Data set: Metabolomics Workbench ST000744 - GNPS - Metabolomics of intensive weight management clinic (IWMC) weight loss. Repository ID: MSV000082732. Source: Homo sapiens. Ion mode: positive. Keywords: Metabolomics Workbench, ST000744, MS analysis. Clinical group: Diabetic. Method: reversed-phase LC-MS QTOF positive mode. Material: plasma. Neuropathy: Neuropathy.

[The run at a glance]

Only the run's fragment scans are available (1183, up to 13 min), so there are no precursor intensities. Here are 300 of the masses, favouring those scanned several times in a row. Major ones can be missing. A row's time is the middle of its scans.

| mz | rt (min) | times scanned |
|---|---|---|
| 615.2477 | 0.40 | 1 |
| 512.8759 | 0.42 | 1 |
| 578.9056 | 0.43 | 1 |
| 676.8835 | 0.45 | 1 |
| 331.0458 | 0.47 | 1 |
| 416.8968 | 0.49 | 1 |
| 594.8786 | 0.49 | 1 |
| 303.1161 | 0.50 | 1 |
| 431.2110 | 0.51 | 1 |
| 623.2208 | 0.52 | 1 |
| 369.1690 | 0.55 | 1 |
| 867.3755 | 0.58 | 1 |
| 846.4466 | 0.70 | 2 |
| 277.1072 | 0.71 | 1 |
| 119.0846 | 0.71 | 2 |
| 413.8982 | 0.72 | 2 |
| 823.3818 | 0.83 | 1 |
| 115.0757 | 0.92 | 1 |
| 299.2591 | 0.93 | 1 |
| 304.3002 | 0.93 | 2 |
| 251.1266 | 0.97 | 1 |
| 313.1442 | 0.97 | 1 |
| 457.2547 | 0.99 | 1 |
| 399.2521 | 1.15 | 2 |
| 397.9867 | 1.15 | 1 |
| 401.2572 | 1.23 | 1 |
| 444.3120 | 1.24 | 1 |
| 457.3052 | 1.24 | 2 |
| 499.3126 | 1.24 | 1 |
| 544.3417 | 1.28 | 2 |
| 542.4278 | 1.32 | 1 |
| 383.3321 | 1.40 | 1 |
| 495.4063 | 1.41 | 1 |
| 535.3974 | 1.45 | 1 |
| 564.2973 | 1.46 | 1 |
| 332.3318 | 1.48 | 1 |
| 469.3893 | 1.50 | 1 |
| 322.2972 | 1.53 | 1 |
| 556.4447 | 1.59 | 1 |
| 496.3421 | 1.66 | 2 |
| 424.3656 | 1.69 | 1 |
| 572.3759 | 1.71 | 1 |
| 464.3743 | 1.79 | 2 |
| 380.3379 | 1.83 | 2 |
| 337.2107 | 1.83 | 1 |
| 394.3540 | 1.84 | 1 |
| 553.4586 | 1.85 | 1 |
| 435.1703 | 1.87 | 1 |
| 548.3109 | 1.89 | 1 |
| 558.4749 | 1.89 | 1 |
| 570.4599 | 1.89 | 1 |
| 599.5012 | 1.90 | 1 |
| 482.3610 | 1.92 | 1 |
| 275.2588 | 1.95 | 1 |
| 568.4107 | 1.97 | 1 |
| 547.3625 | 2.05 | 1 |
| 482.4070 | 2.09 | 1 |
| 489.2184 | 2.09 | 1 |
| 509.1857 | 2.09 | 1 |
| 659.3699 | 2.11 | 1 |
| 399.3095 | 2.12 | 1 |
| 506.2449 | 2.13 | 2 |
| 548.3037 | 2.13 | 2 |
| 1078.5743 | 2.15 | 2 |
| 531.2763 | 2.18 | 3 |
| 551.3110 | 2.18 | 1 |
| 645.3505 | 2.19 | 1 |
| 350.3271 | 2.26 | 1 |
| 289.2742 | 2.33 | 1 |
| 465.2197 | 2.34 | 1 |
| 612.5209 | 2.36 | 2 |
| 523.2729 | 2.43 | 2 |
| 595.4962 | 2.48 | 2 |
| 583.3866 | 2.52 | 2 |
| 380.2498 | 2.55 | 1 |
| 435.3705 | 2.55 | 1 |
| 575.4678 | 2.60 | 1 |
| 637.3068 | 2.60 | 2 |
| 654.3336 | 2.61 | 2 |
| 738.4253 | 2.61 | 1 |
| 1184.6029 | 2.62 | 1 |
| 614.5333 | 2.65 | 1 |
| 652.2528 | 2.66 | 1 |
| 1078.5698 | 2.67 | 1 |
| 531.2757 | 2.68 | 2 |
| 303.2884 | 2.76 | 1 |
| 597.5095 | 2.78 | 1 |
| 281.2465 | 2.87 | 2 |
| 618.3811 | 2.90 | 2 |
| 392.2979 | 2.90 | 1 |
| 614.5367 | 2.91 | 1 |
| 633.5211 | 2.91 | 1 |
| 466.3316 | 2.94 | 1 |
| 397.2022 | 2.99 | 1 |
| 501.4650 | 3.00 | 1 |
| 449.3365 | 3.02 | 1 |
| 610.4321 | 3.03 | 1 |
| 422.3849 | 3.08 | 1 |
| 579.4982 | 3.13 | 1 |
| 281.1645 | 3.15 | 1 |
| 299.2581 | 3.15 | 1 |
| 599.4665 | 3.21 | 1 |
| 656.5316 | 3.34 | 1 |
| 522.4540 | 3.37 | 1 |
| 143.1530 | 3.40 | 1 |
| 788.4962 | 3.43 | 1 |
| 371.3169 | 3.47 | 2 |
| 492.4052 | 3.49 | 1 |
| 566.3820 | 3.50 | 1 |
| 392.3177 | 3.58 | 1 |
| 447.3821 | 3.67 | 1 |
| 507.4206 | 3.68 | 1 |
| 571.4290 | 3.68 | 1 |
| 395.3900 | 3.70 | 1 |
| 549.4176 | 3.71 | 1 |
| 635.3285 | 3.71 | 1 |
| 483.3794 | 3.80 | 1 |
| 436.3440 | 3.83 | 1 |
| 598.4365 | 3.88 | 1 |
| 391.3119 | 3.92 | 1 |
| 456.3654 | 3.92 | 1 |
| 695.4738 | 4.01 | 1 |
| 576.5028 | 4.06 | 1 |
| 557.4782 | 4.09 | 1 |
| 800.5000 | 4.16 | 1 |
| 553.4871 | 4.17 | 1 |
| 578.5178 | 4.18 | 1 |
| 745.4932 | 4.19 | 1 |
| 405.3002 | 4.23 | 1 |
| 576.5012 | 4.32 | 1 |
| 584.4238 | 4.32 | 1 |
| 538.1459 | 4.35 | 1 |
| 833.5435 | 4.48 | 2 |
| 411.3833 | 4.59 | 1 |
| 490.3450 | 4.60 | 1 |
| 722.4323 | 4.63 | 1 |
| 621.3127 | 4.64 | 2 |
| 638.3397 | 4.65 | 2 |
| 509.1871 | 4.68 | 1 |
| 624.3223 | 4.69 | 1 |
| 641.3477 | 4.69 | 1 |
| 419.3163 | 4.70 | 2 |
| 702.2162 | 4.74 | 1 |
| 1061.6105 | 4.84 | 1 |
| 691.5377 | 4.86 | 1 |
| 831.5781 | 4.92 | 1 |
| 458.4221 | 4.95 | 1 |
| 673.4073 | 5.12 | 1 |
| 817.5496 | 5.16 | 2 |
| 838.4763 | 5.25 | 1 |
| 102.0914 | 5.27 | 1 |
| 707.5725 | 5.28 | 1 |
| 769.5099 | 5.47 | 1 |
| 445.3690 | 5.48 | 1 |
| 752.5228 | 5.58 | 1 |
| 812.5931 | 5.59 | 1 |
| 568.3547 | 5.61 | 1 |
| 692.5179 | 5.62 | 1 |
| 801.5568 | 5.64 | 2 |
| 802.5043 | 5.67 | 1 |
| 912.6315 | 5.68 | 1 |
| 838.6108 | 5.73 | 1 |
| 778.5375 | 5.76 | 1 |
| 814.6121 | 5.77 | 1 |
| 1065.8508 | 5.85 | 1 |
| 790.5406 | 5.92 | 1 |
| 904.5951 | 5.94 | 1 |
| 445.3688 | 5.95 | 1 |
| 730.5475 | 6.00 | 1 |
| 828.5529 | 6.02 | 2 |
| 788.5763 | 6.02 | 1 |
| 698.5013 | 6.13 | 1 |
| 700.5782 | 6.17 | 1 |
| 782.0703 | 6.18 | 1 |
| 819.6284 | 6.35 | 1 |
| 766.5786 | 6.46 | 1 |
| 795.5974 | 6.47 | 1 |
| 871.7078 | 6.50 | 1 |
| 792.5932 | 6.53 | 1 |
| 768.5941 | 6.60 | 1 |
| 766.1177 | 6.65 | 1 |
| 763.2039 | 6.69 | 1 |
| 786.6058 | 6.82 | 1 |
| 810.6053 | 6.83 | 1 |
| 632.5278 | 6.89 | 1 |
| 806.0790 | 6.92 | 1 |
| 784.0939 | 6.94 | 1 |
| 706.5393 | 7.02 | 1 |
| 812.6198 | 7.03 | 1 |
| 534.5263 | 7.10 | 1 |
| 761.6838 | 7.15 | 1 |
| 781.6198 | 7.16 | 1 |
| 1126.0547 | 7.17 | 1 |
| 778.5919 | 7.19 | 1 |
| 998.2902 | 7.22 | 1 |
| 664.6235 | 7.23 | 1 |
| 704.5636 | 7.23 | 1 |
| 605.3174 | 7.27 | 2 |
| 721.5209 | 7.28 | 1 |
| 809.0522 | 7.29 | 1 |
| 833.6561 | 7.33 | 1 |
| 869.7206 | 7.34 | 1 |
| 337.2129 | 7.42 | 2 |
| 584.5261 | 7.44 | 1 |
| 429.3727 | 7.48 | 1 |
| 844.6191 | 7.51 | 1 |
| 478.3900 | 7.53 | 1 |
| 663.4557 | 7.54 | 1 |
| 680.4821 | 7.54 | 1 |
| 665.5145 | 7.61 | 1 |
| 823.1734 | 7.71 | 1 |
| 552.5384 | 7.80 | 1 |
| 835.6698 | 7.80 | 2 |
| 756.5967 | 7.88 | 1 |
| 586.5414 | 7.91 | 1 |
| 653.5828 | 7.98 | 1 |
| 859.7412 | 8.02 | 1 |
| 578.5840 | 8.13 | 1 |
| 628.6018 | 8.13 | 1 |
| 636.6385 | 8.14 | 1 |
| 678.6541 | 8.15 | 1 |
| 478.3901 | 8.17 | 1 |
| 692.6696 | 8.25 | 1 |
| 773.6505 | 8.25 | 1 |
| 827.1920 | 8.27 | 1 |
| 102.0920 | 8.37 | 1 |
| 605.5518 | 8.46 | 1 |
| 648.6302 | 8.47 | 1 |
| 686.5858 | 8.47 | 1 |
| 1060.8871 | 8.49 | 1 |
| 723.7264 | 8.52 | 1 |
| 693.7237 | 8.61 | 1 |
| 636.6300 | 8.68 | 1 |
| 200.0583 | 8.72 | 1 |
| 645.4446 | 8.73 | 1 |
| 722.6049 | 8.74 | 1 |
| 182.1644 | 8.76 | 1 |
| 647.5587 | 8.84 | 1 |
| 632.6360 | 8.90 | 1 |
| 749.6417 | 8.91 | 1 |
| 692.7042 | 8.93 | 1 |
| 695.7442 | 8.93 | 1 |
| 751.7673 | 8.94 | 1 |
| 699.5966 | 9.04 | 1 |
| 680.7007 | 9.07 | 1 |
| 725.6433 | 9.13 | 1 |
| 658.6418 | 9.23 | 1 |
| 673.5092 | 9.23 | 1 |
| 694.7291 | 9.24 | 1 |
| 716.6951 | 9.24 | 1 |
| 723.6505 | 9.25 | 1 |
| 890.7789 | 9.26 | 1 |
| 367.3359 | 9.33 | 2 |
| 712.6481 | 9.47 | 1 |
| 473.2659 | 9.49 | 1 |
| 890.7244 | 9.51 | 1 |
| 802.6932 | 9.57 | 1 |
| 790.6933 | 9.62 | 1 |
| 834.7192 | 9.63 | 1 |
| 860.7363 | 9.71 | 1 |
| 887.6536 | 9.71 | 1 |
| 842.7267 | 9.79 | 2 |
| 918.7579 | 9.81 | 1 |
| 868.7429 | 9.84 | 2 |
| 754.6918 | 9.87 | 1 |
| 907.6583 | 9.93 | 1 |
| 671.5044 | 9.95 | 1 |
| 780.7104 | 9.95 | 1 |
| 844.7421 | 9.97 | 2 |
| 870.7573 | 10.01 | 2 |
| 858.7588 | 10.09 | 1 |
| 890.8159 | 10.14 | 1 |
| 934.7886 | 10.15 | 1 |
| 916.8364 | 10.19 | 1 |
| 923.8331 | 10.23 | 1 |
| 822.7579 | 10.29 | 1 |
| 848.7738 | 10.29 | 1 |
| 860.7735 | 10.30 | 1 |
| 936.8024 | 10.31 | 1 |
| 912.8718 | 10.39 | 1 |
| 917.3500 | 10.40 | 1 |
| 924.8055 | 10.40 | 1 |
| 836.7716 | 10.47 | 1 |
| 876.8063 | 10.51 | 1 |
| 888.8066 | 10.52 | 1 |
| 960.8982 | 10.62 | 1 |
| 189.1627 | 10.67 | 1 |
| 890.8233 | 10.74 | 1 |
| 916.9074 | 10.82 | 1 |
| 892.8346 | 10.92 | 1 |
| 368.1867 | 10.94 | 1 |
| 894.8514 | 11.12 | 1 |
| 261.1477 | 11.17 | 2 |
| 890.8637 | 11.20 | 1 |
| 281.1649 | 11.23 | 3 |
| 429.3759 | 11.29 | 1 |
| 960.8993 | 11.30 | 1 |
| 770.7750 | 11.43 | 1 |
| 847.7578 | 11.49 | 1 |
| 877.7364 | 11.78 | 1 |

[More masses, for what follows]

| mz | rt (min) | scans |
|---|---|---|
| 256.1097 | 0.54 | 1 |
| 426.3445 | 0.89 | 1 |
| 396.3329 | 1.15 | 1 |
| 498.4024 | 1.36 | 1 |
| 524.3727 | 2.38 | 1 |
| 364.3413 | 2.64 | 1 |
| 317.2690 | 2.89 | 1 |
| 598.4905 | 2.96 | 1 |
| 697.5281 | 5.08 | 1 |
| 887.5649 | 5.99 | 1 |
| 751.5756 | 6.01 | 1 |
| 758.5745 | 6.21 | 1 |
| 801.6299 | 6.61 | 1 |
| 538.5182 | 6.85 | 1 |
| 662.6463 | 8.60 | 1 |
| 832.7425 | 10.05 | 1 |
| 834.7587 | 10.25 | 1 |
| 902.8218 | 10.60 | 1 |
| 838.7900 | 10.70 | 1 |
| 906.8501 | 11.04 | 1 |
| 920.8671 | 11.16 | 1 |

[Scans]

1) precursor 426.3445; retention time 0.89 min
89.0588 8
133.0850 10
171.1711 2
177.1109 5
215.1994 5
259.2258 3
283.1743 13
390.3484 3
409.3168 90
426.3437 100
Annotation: [M+NH4]+ of C21H44O7; best candidate, uncertain: CCCCCCCCCOCCOCCOCCOCCOCCOCCO. Class: Organooxygen compounds.
Peak formulas, by exact mass:
426.3437: C21H48NO7+ (precursor)
409.3168: C21H45O7+ (loss of NH3)
283.1743: C12H27O7+ (loss of C9H21N)
215.1994: C13H27O2+
177.1109: C8H17O4+
133.0850: C6H13O3+
89.0588: C4H9O2+
Chance of each structure for C21H44O7 [M+NH4]+:
58% CCCCCCCCCOCCOCCOCCOCCOCCOCCO
42% other

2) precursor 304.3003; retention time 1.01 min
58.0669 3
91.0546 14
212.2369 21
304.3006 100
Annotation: Benzododecinium, CCCCCCCCCCCC[N+](C)(C)Cc1ccccc1 or a close isomer (C21H38N, [M]+).
Peak formulas, by exact mass:
304.3006: C21H38N+ (precursor)
212.2369: C14H30N+ (loss of C7H8)
91.0546: C7H7+

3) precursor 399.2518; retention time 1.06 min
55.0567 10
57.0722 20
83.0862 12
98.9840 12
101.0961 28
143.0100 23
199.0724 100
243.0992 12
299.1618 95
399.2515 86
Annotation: [M+H]+ of Tri(butoxyethyl)phosphate (C18H39O7P); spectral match. CCCCOCCOP(=O)(OCCOCCCC)OCCOCCCC.
Peak formulas, by exact mass:
399.2515: C18H40O7P+ (precursor)
299.1618: C12H28O6P+ (loss of C6H12O)
243.0992: C8H20O6P+ (loss of C10H20O)
199.0724: C6H16O5P+
143.0100: C2H8O5P+
101.0961: C6H13O+
98.9840: H4O4P+
83.0862: C6H11+

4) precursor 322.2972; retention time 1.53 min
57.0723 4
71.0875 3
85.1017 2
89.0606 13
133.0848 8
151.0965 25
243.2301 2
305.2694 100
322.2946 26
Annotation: [M+NH4]+ of C17H36O4; a weak lead is 2-[2-(2-undecoxyethoxy)ethoxy]ethanol, CCCCCCCCCCCOCCOCCOCCO or something close to it. Class: Organooxygen compounds.
Peak formulas, by exact mass:
322.2946: C17H40NO4+ (precursor)
305.2694: C17H37O4+ (loss of NH3)
151.0965: C6H15O4+ (loss of C11H25N)

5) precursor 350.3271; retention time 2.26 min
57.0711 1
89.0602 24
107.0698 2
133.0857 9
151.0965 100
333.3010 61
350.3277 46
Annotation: [M+NH4]+ of C19H40O4; a weak lead is 2-[2-(2-tridecoxyethoxy)ethoxy]ethanol, CCCCCCCCCCCCCOCCOCCOCCO or something close to it.
Peak formulas, by exact mass:
350.3277: C19H44NO4+ (precursor)
333.3010: C19H41O4+ (loss of NH3)
151.0965: C6H15O4+ (loss of C13H29N)

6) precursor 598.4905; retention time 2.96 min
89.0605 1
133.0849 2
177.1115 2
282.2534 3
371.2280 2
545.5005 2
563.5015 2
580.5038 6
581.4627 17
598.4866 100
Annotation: [M+NH4]+ of C31H64O9; a weak lead is CCCCCCCCCCCCCCCOCCOCCOCCOCCOCCOCCOCCOCCO or something close to it. A better scan would help confirm this.
Peak formulas, by exact mass:
598.4866: C31H68NO9+ (precursor)
581.4627: C31H65O9+ (loss of NH3)
371.2280: C16H35O9+

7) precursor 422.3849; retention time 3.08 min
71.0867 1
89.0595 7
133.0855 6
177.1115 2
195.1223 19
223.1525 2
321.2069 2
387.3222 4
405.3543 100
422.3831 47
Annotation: [M+NH4]+ of C23H48O5; a weak lead is 2-[2-[2-(2-pentadecoxyethoxy)ethoxy]ethoxy]ethanol, CCCCCCCCCCCCCCCOCCOCCOCCOCCO or something close to it.
Peak formulas, by exact mass:
422.3831: C23H52NO5+ (precursor)
405.3543: C23H49O5+ (loss of NH3)
195.1223: C8H19O5+

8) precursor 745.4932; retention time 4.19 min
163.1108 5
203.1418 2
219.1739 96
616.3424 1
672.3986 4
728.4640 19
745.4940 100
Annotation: [M+NH4]+ of C44H61N3O6; best candidate, uncertain: CC(C)(C)c1cc(Cn2c(=O)n(Cc3cc(C(C)(C)C)c(O)c(C(C)(C)C)c3)c(=O)n(Cc3cc(C(C)(C)C)c(O)c(C(C)(C)C)c3)c2=O)ccc1O. Class: Benzene and substituted derivatives.
Peak formulas, by exact mass:
745.4940: C44H65N4O6+ (precursor)
728.4640: C44H62N3O6+ (loss of NH3)
219.1739: C15H23O+
163.1108: C11H15O+
Chance of each structure for C44H61N3O6 [M+NH4]+:
67% CC(C)(C)c1cc(Cn2c(=O)n(Cc3cc(C(C)(C)C)c(O)c(C(C)(C)C)c3)c(=O)n(Cc3cc(C(C)(C)C)c(O)c(C(C)(C)C)c3)c2=O)ccc1O
33% other

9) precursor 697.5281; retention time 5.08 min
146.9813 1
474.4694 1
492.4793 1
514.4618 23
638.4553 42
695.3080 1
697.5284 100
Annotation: [M+Na]+ of SM 32:1;O2, C37H75N2O6P.
Peak formulas, by exact mass:
697.5284: C37H75N2NaO6P+ (precursor)
638.4553: C34H66NNaO6P+ (loss of C3H9N)

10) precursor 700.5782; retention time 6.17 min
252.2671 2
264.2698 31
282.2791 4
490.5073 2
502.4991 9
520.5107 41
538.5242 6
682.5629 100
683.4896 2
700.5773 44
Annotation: hexosylceramide; HexCer 18:1;O2/16:0; C40H77NO8; [M+H]+.
Peak formulas, by exact mass:
700.5773: C40H78NO8+ (precursor)
682.5629: C40H76NO7+ (loss of H2O)
520.5107: C34H66NO2+ (loss of C6H12O6)
502.4991: C34H64NO+ (loss of C6H14O7)
282.2791: C18H36NO+
264.2698: C18H34N+

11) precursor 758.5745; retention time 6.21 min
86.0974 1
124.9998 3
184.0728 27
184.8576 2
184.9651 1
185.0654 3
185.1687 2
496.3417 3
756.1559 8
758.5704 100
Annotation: Lipid: PC 34:2 (C42H80NO8P, [M+H]+). Only the total of carbons and double bonds is known.
Peak formulas, by exact mass:
758.5704: C42H81NO8P+ (precursor)
496.3417: C24H51NO7P+
184.0728: C5H15NO4P+
124.9998: C2H6O4P+
86.0974: C5H12N+

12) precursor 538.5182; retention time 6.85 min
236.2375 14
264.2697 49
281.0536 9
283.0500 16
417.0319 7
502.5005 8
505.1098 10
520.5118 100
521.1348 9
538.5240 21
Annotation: [M+H]+ of Cer 18:1;O2/16:0, C34H67NO3 (rule-based lipid annotation).
Peak formulas, by exact mass:
538.5240: C34H68NO3+ (precursor)
520.5118: C34H66NO2+ (loss of H2O)
502.5005: C34H64NO+ (loss of 2 H2O)
264.2697: C18H34N+
236.2375: C16H30N+

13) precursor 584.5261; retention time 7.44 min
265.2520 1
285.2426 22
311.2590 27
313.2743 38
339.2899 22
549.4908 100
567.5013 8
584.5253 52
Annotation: [M+NH4]+ of DG 32:1, C35H66O5 (rule-based lipid annotation).
Peak formulas, by exact mass:
584.5253: C35H70NO5+ (precursor)
567.5013: C35H67O5+ (loss of NH3)
549.4908: C35H65O4+ (loss of H2O + NH3)
339.2899: C21H39O3+
313.2743: C19H37O3+
311.2590: C19H35O3+
285.2426: C17H33O3+

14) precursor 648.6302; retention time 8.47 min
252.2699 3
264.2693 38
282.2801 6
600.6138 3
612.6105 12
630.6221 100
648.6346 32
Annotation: Fragments are those of a ceramide. Mass fits Cer 18:1;O2/24:1, C42H81NO3, as [M+H]+.
Peak formulas, by exact mass:
648.6346: C42H82NO3+ (precursor)
612.6105: C42H78NO+ (loss of 2 H2O)
282.2801: C18H36NO+
264.2693: C18H34N+

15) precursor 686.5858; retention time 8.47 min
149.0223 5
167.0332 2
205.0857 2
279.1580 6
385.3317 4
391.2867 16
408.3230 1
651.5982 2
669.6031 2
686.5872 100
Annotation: Comes out with scan 14, and the two masses fit one molecule, C42H81NO3, as [M+H]+ there and [M+K]+ here. Likely the lipid Cer 42:2;O2 (C42H81NO3, [M+K]+). Another ion of the same compound would help confirm this.
Peak formulas, by exact mass:
686.5872: C42H81KNO3+ (precursor)
408.3230: C23H47KNO2+

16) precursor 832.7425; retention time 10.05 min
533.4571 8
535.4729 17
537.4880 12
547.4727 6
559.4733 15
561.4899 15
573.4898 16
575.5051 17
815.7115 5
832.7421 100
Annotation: Level 3: TG 49:3 | C52H94O6 | [M+NH4]+.
Peak formulas, by exact mass:
832.7421: C52H98NO6+ (precursor)
815.7115: C52H95O6+ (loss of NH3)
575.5051: C37H67O4+
573.4898: C37H65O4+
561.4899: C36H65O4+
559.4733: C36H63O4+
547.4727: C35H63O4+
537.4880: C34H65O4+
535.4729: C34H63O4+
533.4571: C34H61O4+

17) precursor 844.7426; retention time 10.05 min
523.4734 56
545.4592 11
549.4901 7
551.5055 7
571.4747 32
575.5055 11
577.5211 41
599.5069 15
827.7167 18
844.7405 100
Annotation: Lipid: TG 50:4 (C53H94O6, [M+NH4]+).
Peak formulas, by exact mass:
844.7405: C53H98NO6+ (precursor)
827.7167: C53H95O6+ (loss of NH3)
599.5069: C39H67O4+
577.5211: C37H69O4+
575.5055: C37H67O4+
571.4747: C37H63O4+
549.4901: C35H65O4+
545.4592: C35H61O4+
523.4734: C33H63O4+

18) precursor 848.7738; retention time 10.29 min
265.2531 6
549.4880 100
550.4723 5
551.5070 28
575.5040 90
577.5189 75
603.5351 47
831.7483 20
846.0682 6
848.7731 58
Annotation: Lipid: TG 50:2 (C53H98O6, [M+NH4]+).
Peak formulas, by exact mass:
848.7731: C53H102NO6+ (precursor)
831.7483: C53H99O6+ (loss of NH3)
603.5351: C39H71O4+
577.5189: C37H69O4+
575.5040: C37H67O4+
549.4880: C35H65O4+
265.2531: C18H33O+

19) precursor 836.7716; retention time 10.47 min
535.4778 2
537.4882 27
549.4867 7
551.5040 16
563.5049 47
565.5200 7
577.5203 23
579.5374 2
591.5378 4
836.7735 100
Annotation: [M+NH4]+ of TG 49:1, C52H98O6 (rule-based lipid annotation).
Peak formulas, by exact mass:
836.7735: C52H102NO6+ (precursor)
591.5378: C38H71O4+
579.5374: C37H71O4+
577.5203: C37H69O4+
565.5200: C36H69O4+
563.5049: C36H67O4+
551.5040: C35H67O4+
549.4867: C35H65O4+
537.4882: C34H65O4+

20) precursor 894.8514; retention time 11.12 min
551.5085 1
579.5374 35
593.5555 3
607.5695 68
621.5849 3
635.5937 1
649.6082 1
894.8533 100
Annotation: triacylglycerol; TG 53:0; C56H108O6; [M+NH4]+.
Peak formulas, by exact mass:
894.8533: C56H112NO6+ (precursor)
621.5849: C40H77O4+
607.5695: C39H75O4+
579.5374: C37H71O4+

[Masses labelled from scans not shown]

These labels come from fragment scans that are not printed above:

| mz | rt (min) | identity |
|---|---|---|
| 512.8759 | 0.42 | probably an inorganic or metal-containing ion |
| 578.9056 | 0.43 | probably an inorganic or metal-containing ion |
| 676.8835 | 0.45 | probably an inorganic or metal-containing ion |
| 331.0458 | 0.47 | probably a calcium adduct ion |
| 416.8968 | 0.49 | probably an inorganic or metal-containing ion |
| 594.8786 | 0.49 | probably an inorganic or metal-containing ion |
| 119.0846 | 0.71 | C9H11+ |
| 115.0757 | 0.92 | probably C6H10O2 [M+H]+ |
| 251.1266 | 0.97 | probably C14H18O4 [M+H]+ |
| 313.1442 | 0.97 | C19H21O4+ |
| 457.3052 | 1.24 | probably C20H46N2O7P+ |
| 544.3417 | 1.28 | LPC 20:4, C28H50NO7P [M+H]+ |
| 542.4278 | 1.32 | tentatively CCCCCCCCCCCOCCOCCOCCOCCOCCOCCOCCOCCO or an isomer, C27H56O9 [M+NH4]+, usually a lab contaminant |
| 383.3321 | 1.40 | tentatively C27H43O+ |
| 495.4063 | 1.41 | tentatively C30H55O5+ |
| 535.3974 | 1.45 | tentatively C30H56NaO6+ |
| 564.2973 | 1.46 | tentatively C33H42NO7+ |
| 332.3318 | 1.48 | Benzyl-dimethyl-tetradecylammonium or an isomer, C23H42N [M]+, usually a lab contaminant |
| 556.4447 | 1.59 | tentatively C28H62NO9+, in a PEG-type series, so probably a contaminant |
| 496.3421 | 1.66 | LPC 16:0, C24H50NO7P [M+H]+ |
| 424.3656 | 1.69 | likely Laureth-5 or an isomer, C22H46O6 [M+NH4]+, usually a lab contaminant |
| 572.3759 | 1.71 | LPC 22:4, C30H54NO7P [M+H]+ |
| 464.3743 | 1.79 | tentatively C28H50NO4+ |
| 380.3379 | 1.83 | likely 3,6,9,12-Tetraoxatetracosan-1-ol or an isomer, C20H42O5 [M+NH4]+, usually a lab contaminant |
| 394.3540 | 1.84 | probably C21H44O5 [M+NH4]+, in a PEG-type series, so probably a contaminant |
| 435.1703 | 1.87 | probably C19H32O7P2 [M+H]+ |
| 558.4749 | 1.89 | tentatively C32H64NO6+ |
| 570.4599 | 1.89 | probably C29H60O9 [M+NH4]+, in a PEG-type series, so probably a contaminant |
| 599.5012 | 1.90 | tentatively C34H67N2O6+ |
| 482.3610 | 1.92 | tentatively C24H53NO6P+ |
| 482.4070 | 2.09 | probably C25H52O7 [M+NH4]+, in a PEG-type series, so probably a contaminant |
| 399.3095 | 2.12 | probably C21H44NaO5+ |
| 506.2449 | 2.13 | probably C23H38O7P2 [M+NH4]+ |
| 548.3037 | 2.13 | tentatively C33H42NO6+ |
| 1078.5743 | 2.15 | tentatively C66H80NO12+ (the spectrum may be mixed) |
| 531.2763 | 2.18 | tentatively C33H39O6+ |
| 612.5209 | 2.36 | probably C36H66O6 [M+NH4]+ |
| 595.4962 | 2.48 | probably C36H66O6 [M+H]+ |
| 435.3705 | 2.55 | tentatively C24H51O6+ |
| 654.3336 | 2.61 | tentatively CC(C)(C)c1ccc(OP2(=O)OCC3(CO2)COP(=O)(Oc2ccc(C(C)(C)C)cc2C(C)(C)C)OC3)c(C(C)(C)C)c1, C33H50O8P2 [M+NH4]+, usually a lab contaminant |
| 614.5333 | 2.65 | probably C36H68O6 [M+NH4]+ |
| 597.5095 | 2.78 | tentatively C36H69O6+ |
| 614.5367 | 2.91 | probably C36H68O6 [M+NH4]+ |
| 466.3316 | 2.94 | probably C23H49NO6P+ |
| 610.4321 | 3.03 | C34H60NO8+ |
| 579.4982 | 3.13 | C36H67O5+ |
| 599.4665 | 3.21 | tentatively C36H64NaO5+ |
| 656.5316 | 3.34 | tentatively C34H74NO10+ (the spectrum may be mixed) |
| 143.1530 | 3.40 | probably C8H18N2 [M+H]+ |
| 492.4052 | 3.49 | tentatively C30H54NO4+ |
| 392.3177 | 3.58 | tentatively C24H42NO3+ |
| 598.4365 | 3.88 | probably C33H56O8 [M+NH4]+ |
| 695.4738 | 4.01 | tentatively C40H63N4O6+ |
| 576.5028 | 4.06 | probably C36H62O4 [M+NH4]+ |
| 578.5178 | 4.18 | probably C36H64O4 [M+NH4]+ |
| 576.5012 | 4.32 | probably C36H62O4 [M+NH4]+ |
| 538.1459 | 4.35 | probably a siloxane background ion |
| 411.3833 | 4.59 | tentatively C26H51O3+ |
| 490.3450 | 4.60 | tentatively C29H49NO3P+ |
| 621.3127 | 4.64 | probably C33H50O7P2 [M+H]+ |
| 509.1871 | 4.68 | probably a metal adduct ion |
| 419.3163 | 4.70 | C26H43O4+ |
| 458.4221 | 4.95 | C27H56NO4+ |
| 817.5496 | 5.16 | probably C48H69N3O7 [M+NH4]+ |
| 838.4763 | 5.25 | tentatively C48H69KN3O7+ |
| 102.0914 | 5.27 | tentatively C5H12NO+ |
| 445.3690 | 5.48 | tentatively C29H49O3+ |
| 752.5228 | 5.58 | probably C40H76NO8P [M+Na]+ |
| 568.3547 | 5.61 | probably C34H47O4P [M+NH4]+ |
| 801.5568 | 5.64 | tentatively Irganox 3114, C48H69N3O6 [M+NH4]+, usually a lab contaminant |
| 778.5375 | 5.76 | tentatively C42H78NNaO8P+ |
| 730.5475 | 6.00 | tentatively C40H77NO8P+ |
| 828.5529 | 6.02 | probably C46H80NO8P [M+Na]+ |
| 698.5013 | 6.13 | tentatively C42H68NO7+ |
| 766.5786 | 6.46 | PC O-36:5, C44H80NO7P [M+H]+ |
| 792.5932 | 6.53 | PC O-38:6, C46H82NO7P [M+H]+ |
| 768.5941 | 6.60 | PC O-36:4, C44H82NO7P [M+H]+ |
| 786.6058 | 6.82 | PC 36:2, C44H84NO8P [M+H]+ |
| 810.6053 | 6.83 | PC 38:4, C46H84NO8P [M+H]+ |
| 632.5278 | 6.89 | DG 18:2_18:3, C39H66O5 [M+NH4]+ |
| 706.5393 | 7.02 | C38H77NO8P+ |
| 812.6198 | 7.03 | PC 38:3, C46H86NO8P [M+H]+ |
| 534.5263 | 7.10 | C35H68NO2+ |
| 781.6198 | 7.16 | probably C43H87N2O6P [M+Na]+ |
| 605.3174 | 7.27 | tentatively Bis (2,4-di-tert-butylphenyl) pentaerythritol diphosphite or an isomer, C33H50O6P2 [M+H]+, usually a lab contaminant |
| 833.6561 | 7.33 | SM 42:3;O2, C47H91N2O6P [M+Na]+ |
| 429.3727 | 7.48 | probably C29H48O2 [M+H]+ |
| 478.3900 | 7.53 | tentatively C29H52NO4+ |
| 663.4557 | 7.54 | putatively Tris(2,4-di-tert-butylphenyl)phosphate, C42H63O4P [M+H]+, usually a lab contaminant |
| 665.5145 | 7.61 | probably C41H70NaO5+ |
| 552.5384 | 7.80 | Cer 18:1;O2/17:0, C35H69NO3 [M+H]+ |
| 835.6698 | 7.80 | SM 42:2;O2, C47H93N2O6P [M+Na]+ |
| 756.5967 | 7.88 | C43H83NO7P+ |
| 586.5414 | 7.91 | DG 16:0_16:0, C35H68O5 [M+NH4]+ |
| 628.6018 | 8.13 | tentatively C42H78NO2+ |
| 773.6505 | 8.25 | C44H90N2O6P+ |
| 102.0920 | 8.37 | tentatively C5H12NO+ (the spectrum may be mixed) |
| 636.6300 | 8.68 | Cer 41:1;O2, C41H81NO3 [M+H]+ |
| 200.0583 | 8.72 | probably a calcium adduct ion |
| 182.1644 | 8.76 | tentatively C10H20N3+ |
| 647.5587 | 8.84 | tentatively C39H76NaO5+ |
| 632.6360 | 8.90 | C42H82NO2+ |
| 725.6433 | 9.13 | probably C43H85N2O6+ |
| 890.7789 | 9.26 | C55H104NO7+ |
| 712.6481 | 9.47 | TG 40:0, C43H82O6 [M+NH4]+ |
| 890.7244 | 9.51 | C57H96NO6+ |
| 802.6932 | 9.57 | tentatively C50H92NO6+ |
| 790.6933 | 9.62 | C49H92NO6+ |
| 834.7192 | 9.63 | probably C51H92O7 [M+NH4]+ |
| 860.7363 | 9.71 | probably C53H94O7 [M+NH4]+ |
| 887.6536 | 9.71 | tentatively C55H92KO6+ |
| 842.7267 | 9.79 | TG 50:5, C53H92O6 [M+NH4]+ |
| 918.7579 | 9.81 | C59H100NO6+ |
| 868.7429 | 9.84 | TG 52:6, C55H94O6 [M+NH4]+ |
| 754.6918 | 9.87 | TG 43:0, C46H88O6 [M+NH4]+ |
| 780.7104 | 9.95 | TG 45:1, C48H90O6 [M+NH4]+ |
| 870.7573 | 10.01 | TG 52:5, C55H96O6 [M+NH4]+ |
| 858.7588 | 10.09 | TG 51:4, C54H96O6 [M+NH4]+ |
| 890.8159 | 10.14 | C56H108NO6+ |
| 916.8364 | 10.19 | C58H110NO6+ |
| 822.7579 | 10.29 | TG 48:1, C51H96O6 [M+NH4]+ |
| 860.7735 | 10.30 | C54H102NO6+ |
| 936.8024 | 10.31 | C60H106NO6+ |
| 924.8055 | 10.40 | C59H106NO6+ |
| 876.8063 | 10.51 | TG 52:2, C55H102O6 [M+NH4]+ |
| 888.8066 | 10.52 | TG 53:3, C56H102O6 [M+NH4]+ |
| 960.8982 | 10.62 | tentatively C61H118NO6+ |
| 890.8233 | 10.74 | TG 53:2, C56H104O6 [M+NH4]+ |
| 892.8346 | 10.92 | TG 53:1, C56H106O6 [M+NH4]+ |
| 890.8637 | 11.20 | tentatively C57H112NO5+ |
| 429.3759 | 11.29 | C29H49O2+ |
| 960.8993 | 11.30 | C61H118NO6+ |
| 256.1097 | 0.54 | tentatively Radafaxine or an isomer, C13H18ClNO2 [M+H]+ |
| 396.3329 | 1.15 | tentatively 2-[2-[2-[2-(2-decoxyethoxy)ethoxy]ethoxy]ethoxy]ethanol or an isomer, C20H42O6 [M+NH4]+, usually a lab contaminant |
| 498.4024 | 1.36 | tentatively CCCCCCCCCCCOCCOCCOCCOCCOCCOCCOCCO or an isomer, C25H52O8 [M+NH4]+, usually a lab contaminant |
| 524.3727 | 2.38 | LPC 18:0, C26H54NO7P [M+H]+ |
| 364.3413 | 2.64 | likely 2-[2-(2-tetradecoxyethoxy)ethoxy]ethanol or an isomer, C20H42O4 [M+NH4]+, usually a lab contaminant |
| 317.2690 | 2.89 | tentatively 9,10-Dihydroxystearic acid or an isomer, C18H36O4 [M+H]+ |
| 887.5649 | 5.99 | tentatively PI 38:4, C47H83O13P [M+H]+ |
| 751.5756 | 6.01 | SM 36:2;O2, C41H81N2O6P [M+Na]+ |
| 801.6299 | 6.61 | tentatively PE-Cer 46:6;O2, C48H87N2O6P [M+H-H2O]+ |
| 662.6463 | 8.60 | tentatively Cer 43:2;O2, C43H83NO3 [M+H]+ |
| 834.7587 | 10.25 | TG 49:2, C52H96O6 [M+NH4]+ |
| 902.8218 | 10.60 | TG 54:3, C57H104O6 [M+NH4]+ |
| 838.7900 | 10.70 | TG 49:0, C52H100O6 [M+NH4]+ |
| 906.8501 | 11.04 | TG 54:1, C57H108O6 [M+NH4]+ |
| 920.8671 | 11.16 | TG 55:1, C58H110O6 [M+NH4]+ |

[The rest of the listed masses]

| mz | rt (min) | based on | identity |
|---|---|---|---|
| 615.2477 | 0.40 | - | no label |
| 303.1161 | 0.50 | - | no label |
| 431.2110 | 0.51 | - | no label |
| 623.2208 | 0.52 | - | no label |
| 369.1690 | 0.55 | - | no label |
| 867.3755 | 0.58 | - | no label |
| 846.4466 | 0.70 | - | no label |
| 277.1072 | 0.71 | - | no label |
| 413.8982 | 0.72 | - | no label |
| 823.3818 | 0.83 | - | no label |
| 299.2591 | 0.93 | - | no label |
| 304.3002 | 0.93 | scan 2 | Benzododecinium or an isomer, C21H38N [M]+, usually a lab contaminant |
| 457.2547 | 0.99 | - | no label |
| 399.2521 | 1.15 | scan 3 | putatively Tri(butoxyethyl)phosphate, C18H39O7P [M+H]+, usually a lab contaminant |
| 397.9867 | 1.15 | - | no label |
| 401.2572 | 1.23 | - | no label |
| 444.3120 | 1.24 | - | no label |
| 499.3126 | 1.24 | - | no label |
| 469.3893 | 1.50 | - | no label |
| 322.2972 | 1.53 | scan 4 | tentatively 2-[2-(2-undecoxyethoxy)ethoxy]ethanol or an isomer, C17H36O4 [M+NH4]+, usually a lab contaminant |
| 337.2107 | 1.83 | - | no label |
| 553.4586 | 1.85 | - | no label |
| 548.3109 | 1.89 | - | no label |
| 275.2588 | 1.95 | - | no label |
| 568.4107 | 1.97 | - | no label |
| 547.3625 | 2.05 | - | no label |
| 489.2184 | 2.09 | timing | probably [M+H]+ of the molecule that gives 506.2449 (C23H38O7P2) |
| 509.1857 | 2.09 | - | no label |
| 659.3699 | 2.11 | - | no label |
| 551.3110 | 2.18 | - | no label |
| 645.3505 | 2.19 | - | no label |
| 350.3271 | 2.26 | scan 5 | tentatively 2-[2-(2-tridecoxyethoxy)ethoxy]ethanol or an isomer, C19H40O4 [M+NH4]+, usually a lab contaminant |
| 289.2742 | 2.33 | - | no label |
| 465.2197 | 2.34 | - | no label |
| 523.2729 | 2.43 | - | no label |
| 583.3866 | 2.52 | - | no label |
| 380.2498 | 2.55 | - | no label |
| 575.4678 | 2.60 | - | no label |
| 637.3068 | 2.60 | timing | probably [M+H]+ of the molecule that gives 654.3336 (C33H50O8P2), usually a lab contaminant |
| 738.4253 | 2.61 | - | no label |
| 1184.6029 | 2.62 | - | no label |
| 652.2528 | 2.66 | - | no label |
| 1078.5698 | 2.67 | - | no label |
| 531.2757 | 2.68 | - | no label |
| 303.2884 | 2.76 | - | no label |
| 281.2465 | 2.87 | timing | probably [M+H-2H2O]+ of the molecule that gives 317.2690 (tentatively 9,10-Dihydroxystearic acid or an isomer) |
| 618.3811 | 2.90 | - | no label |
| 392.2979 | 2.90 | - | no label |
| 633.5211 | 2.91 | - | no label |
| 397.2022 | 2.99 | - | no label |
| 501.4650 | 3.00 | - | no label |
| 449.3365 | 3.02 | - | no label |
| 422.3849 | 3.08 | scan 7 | tentatively 2-[2-[2-(2-pentadecoxyethoxy)ethoxy]ethoxy]ethanol or an isomer, C23H48O5 [M+NH4]+, usually a lab contaminant |
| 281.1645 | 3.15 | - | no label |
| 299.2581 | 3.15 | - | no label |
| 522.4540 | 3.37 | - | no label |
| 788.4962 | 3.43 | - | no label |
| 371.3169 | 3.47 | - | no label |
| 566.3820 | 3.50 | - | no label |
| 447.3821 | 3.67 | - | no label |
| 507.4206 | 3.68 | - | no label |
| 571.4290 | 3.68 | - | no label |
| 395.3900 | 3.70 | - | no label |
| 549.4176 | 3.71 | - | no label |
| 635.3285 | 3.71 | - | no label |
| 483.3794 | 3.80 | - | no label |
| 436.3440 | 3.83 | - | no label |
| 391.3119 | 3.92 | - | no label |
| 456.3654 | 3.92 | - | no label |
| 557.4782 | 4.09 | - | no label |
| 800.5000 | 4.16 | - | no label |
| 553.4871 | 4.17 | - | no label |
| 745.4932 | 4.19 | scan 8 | tentatively CC(C)(C)c1cc(Cn2c(=O)n(Cc3cc(C(C)(C)C)c(O)c(C(C)(C)C)c3)c(=O)n(Cc3cc(C(C)(C)C)c(O)c(C(C)(C)C)c3)c2=O)ccc1O, C44H61N3O6 [M+NH4]+, usually a lab contaminant |
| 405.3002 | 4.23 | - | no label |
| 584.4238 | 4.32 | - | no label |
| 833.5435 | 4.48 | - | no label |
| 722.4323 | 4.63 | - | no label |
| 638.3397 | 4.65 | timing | probably [M+NH4]+ of the molecule that gives 621.3127 (C33H50O7P2) |
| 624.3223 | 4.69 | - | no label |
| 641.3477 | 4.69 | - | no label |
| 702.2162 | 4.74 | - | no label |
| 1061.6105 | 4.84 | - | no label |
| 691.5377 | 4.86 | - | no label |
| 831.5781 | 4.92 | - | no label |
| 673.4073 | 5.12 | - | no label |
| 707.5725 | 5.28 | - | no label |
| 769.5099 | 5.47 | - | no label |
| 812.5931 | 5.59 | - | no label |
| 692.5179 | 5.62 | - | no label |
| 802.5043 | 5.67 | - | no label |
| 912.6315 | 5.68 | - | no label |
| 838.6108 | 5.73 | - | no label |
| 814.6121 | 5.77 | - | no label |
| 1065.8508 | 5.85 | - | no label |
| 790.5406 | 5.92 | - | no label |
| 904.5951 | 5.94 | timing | probably [M+NH4]+ of the molecule that gives 887.5649 (tentatively PI 38:4) |
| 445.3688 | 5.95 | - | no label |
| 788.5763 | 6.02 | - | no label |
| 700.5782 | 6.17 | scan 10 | HexCer 18:1;O2/16:0, C40H77NO8 [M+H]+ |
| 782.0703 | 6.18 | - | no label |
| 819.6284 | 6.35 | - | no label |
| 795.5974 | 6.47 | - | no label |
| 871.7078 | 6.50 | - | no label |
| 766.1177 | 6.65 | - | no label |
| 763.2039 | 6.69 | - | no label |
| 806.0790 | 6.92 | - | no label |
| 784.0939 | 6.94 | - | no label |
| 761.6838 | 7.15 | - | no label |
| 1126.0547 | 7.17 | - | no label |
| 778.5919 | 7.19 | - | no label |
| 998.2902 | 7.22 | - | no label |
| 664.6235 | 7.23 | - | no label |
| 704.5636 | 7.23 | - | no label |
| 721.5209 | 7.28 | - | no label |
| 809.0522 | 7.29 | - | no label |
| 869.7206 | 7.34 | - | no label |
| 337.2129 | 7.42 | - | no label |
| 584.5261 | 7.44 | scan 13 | DG 32:1, C35H66O5 [M+NH4]+ |
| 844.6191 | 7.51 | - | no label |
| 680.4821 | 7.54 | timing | probably [M+NH4]+ of the molecule that gives 663.4557 (putatively Tris(2,4-di-tert-butylphenyl)phosphate), usually a lab contaminant |
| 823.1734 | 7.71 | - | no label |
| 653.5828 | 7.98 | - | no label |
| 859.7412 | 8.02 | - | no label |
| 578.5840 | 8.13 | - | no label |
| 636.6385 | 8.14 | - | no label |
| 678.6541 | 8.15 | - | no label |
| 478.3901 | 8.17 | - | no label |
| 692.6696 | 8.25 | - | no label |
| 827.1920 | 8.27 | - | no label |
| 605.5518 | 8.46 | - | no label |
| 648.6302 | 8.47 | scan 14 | Cer 18:1;O2/24:1, C42H81NO3 [M+H]+ |
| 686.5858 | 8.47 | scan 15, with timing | probably [M+K]+ of the molecule that gives 648.6302 (Cer 18:1;O2/24:1) |
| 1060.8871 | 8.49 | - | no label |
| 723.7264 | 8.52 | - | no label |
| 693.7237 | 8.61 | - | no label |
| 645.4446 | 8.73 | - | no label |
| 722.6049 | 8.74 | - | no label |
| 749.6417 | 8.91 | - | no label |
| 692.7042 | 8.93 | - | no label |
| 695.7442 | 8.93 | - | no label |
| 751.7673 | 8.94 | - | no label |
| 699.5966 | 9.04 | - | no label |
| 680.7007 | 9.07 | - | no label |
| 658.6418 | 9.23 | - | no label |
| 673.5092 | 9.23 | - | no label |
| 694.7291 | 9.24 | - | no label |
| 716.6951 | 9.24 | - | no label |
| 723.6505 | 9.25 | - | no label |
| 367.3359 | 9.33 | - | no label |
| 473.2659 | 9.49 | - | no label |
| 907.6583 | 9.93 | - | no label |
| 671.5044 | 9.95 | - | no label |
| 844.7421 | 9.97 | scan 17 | TG 50:4, C53H94O6 [M+NH4]+ |
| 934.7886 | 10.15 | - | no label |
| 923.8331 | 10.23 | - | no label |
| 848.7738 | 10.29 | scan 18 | TG 50:2, C53H98O6 [M+NH4]+ |
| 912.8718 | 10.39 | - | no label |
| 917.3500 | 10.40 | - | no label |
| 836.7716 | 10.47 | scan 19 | TG 49:1, C52H98O6 [M+NH4]+ |
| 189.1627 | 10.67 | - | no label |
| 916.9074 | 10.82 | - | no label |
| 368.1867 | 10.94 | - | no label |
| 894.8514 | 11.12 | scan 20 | TG 53:0, C56H108O6 [M+NH4]+ |
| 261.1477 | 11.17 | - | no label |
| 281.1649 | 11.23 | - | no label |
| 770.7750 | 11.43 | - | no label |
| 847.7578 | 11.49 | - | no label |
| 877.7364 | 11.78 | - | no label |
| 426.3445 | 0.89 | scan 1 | tentatively CCCCCCCCCOCCOCCOCCOCCOCCOCCO, C21H44O7 [M+NH4]+, usually a lab contaminant |
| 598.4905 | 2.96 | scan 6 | tentatively CCCCCCCCCCCCCCCOCCOCCOCCOCCOCCOCCOCCOCCO or an isomer, C31H64O9 [M+NH4]+, usually a lab contaminant |
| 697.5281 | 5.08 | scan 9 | SM 32:1;O2, C37H75N2O6P [M+Na]+ |
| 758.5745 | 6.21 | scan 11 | PC 34:2, C42H80NO8P [M+H]+ |
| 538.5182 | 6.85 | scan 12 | Cer 18:1;O2/16:0, C34H67NO3 [M+H]+ |
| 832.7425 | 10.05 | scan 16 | TG 49:3, C52H94O6 [M+NH4]+ |

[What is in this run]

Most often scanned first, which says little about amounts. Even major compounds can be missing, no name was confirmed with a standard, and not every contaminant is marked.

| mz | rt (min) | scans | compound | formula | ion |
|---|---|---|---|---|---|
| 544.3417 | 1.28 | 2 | LPC 20:4 | C28H50NO7P | [M+H]+ |
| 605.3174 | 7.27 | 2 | tentatively Bis (2,4-di-tert-butylphenyl) pentaerythritol diphosphite or an isomer, usually a lab contaminant | C33H50O6P2 | [M+H]+ |
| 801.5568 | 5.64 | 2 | tentatively Irganox 3114, usually a lab contaminant | C48H69N3O6 | [M+NH4]+ |
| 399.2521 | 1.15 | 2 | putatively Tri(butoxyethyl)phosphate, usually a lab contaminant | C18H39O7P | [M+H]+ |
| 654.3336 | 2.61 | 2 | tentatively CC(C)(C)c1ccc(OP2(=O)OCC3(CO2)COP(=O)(Oc2ccc(C(C)(C)C)cc2C(C)(C)C)OC3)c(C(C)(C)C)c1, usually a lab contaminant | C33H50O8P2 | [M+NH4]+ |
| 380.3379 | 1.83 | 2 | likely 3,6,9,12-Tetraoxatetracosan-1-ol or an isomer, usually a lab contaminant | C20H42O5 | [M+NH4]+ |
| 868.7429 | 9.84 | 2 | TG 52:6 | C55H94O6 | [M+NH4]+ |
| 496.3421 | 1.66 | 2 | LPC 16:0 | C24H50NO7P | [M+H]+ |
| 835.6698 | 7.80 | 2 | SM 42:2;O2 | C47H93N2O6P | [M+Na]+ |
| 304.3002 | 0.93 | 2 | Benzododecinium or an isomer, usually a lab contaminant | C21H38N | [M]+ |
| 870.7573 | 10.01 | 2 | TG 52:5 | C55H96O6 | [M+NH4]+ |
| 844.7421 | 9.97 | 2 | TG 50:4 | C53H94O6 | [M+NH4]+ |
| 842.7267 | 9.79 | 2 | TG 50:5 | C53H92O6 | [M+NH4]+ |
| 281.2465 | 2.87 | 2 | tentatively 9,10-Dihydroxystearic acid or an isomer | C18H36O4 | probably [M+H-2H2O]+ |
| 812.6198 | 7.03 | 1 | PC 38:3 | C46H86NO8P | [M+H]+ |
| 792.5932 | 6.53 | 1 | PC O-38:6 | C46H82NO7P | [M+H]+ |
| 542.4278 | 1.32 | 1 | tentatively CCCCCCCCCCCOCCOCCOCCOCCOCCOCCOCCOCCO or an isomer, usually a lab contaminant | C27H56O9 | [M+NH4]+ |
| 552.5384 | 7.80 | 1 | Cer 18:1;O2/17:0 | C35H69NO3 | [M+H]+ |
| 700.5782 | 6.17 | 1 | HexCer 18:1;O2/16:0 | C40H77NO8 | [M+H]+ |
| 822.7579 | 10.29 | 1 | TG 48:1 | C51H96O6 | [M+NH4]+ |
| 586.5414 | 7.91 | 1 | DG 16:0_16:0 | C35H68O5 | [M+NH4]+ |
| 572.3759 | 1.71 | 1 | LPC 22:4 | C30H54NO7P | [M+H]+ |
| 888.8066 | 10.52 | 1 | TG 53:3 | C56H102O6 | [M+NH4]+ |
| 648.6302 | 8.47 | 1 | Cer 18:1;O2/24:1 | C42H81NO3 | [M+H]+ |
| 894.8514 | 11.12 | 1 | TG 53:0 | C56H108O6 | [M+NH4]+ |
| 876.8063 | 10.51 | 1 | TG 52:2 | C55H102O6 | [M+NH4]+ |
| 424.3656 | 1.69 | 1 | likely Laureth-5 or an isomer, usually a lab contaminant | C22H46O6 | [M+NH4]+ |
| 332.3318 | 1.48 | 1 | Benzyl-dimethyl-tetradecylammonium or an isomer, usually a lab contaminant | C23H42N | [M]+ |
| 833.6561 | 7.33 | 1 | SM 42:3;O2 | C47H91N2O6P | [M+Na]+ |
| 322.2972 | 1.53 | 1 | tentatively 2-[2-(2-undecoxyethoxy)ethoxy]ethanol or an isomer, usually a lab contaminant | C17H36O4 | [M+NH4]+ |
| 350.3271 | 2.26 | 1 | tentatively 2-[2-(2-tridecoxyethoxy)ethoxy]ethanol or an isomer, usually a lab contaminant | C19H40O4 | [M+NH4]+ |
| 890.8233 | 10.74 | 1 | TG 53:2 | C56H104O6 | [M+NH4]+ |
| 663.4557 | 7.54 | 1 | putatively Tris(2,4-di-tert-butylphenyl)phosphate, usually a lab contaminant | C42H63O4P | [M+H]+ |
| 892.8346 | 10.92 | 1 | TG 53:1 | C56H106O6 | [M+NH4]+ |
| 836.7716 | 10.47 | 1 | TG 49:1 | C52H98O6 | [M+NH4]+ |
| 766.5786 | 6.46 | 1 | PC O-36:5 | C44H80NO7P | [M+H]+ |
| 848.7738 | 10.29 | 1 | TG 50:2 | C53H98O6 | [M+NH4]+ |
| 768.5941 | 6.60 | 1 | PC O-36:4 | C44H82NO7P | [M+H]+ |
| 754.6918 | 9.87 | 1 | TG 43:0 | C46H88O6 | [M+NH4]+ |
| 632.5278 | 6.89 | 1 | DG 18:2_18:3 | C39H66O5 | [M+NH4]+ |
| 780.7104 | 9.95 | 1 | TG 45:1 | C48H90O6 | [M+NH4]+ |
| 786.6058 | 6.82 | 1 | PC 36:2 | C44H84NO8P | [M+H]+ |
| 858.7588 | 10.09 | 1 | TG 51:4 | C54H96O6 | [M+NH4]+ |
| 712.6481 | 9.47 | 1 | TG 40:0 | C43H82O6 | [M+NH4]+ |
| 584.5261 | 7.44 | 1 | DG 32:1 | C35H66O5 | [M+NH4]+ |
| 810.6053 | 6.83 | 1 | PC 38:4 | C46H84NO8P | [M+H]+ |
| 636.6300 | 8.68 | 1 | Cer 41:1;O2 | C41H81NO3 | [M+H]+ |
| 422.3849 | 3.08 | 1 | tentatively 2-[2-[2-(2-pentadecoxyethoxy)ethoxy]ethoxy]ethanol or an isomer, usually a lab contaminant | C23H48O5 | [M+NH4]+ |
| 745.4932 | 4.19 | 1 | tentatively CC(C)(C)c1cc(Cn2c(=O)n(Cc3cc(C(C)(C)C)c(O)c(C(C)(C)C)c3)c(=O)n(Cc3cc(C(C)(C)C)c(O)c(C(C)(C)C)c3)c2=O)ccc1O, usually a lab contaminant | C44H61N3O6 | [M+NH4]+ |
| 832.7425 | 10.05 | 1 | TG 49:3 | C52H94O6 | [M+NH4]+ |
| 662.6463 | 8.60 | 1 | tentatively Cer 43:2;O2 | C43H83NO3 | [M+H]+ |
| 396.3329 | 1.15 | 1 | tentatively 2-[2-[2-[2-(2-decoxyethoxy)ethoxy]ethoxy]ethoxy]ethanol or an isomer, usually a lab contaminant | C20H42O6 | [M+NH4]+ |
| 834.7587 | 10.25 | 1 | TG 49:2 | C52H96O6 | [M+NH4]+ |
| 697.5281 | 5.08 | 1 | SM 32:1;O2 | C37H75N2O6P | [M+Na]+ |
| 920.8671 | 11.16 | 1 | TG 55:1 | C58H110O6 | [M+NH4]+ |
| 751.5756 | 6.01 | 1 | SM 36:2;O2 | C41H81N2O6P | [M+Na]+ |
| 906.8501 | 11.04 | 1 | TG 54:1 | C57H108O6 | [M+NH4]+ |
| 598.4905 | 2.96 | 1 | tentatively CCCCCCCCCCCCCCCOCCOCCOCCOCCOCCOCCOCCOCCO or an isomer, usually a lab contaminant | C31H64O9 | [M+NH4]+ |
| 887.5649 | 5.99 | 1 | tentatively PI 38:4 | C47H83O13P | [M+H]+ |
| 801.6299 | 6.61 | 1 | tentatively PE-Cer 46:6;O2 | C48H87N2O6P | [M+H-H2O]+ |
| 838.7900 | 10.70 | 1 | TG 49:0 | C52H100O6 | [M+NH4]+ |
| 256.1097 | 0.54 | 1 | tentatively Radafaxine or an isomer | C13H18ClNO2 | [M+H]+ |
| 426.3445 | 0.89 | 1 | tentatively CCCCCCCCCOCCOCCOCCOCCOCCOCCO, usually a lab contaminant | C21H44O7 | [M+NH4]+ |
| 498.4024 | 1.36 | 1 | tentatively CCCCCCCCCCCOCCOCCOCCOCCOCCOCCOCCO or an isomer, usually a lab contaminant | C25H52O8 | [M+NH4]+ |
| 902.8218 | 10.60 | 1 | TG 54:3 | C57H104O6 | [M+NH4]+ |
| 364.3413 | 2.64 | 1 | likely 2-[2-(2-tetradecoxyethoxy)ethoxy]ethanol or an isomer, usually a lab contaminant | C20H42O4 | [M+NH4]+ |
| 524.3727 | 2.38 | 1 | LPC 18:0 | C26H54NO7P | [M+H]+ |
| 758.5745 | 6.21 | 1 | PC 34:2 | C42H80NO8P | [M+H]+ |
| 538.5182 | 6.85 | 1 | Cer 18:1;O2/16:0 | C34H67NO3 | [M+H]+ |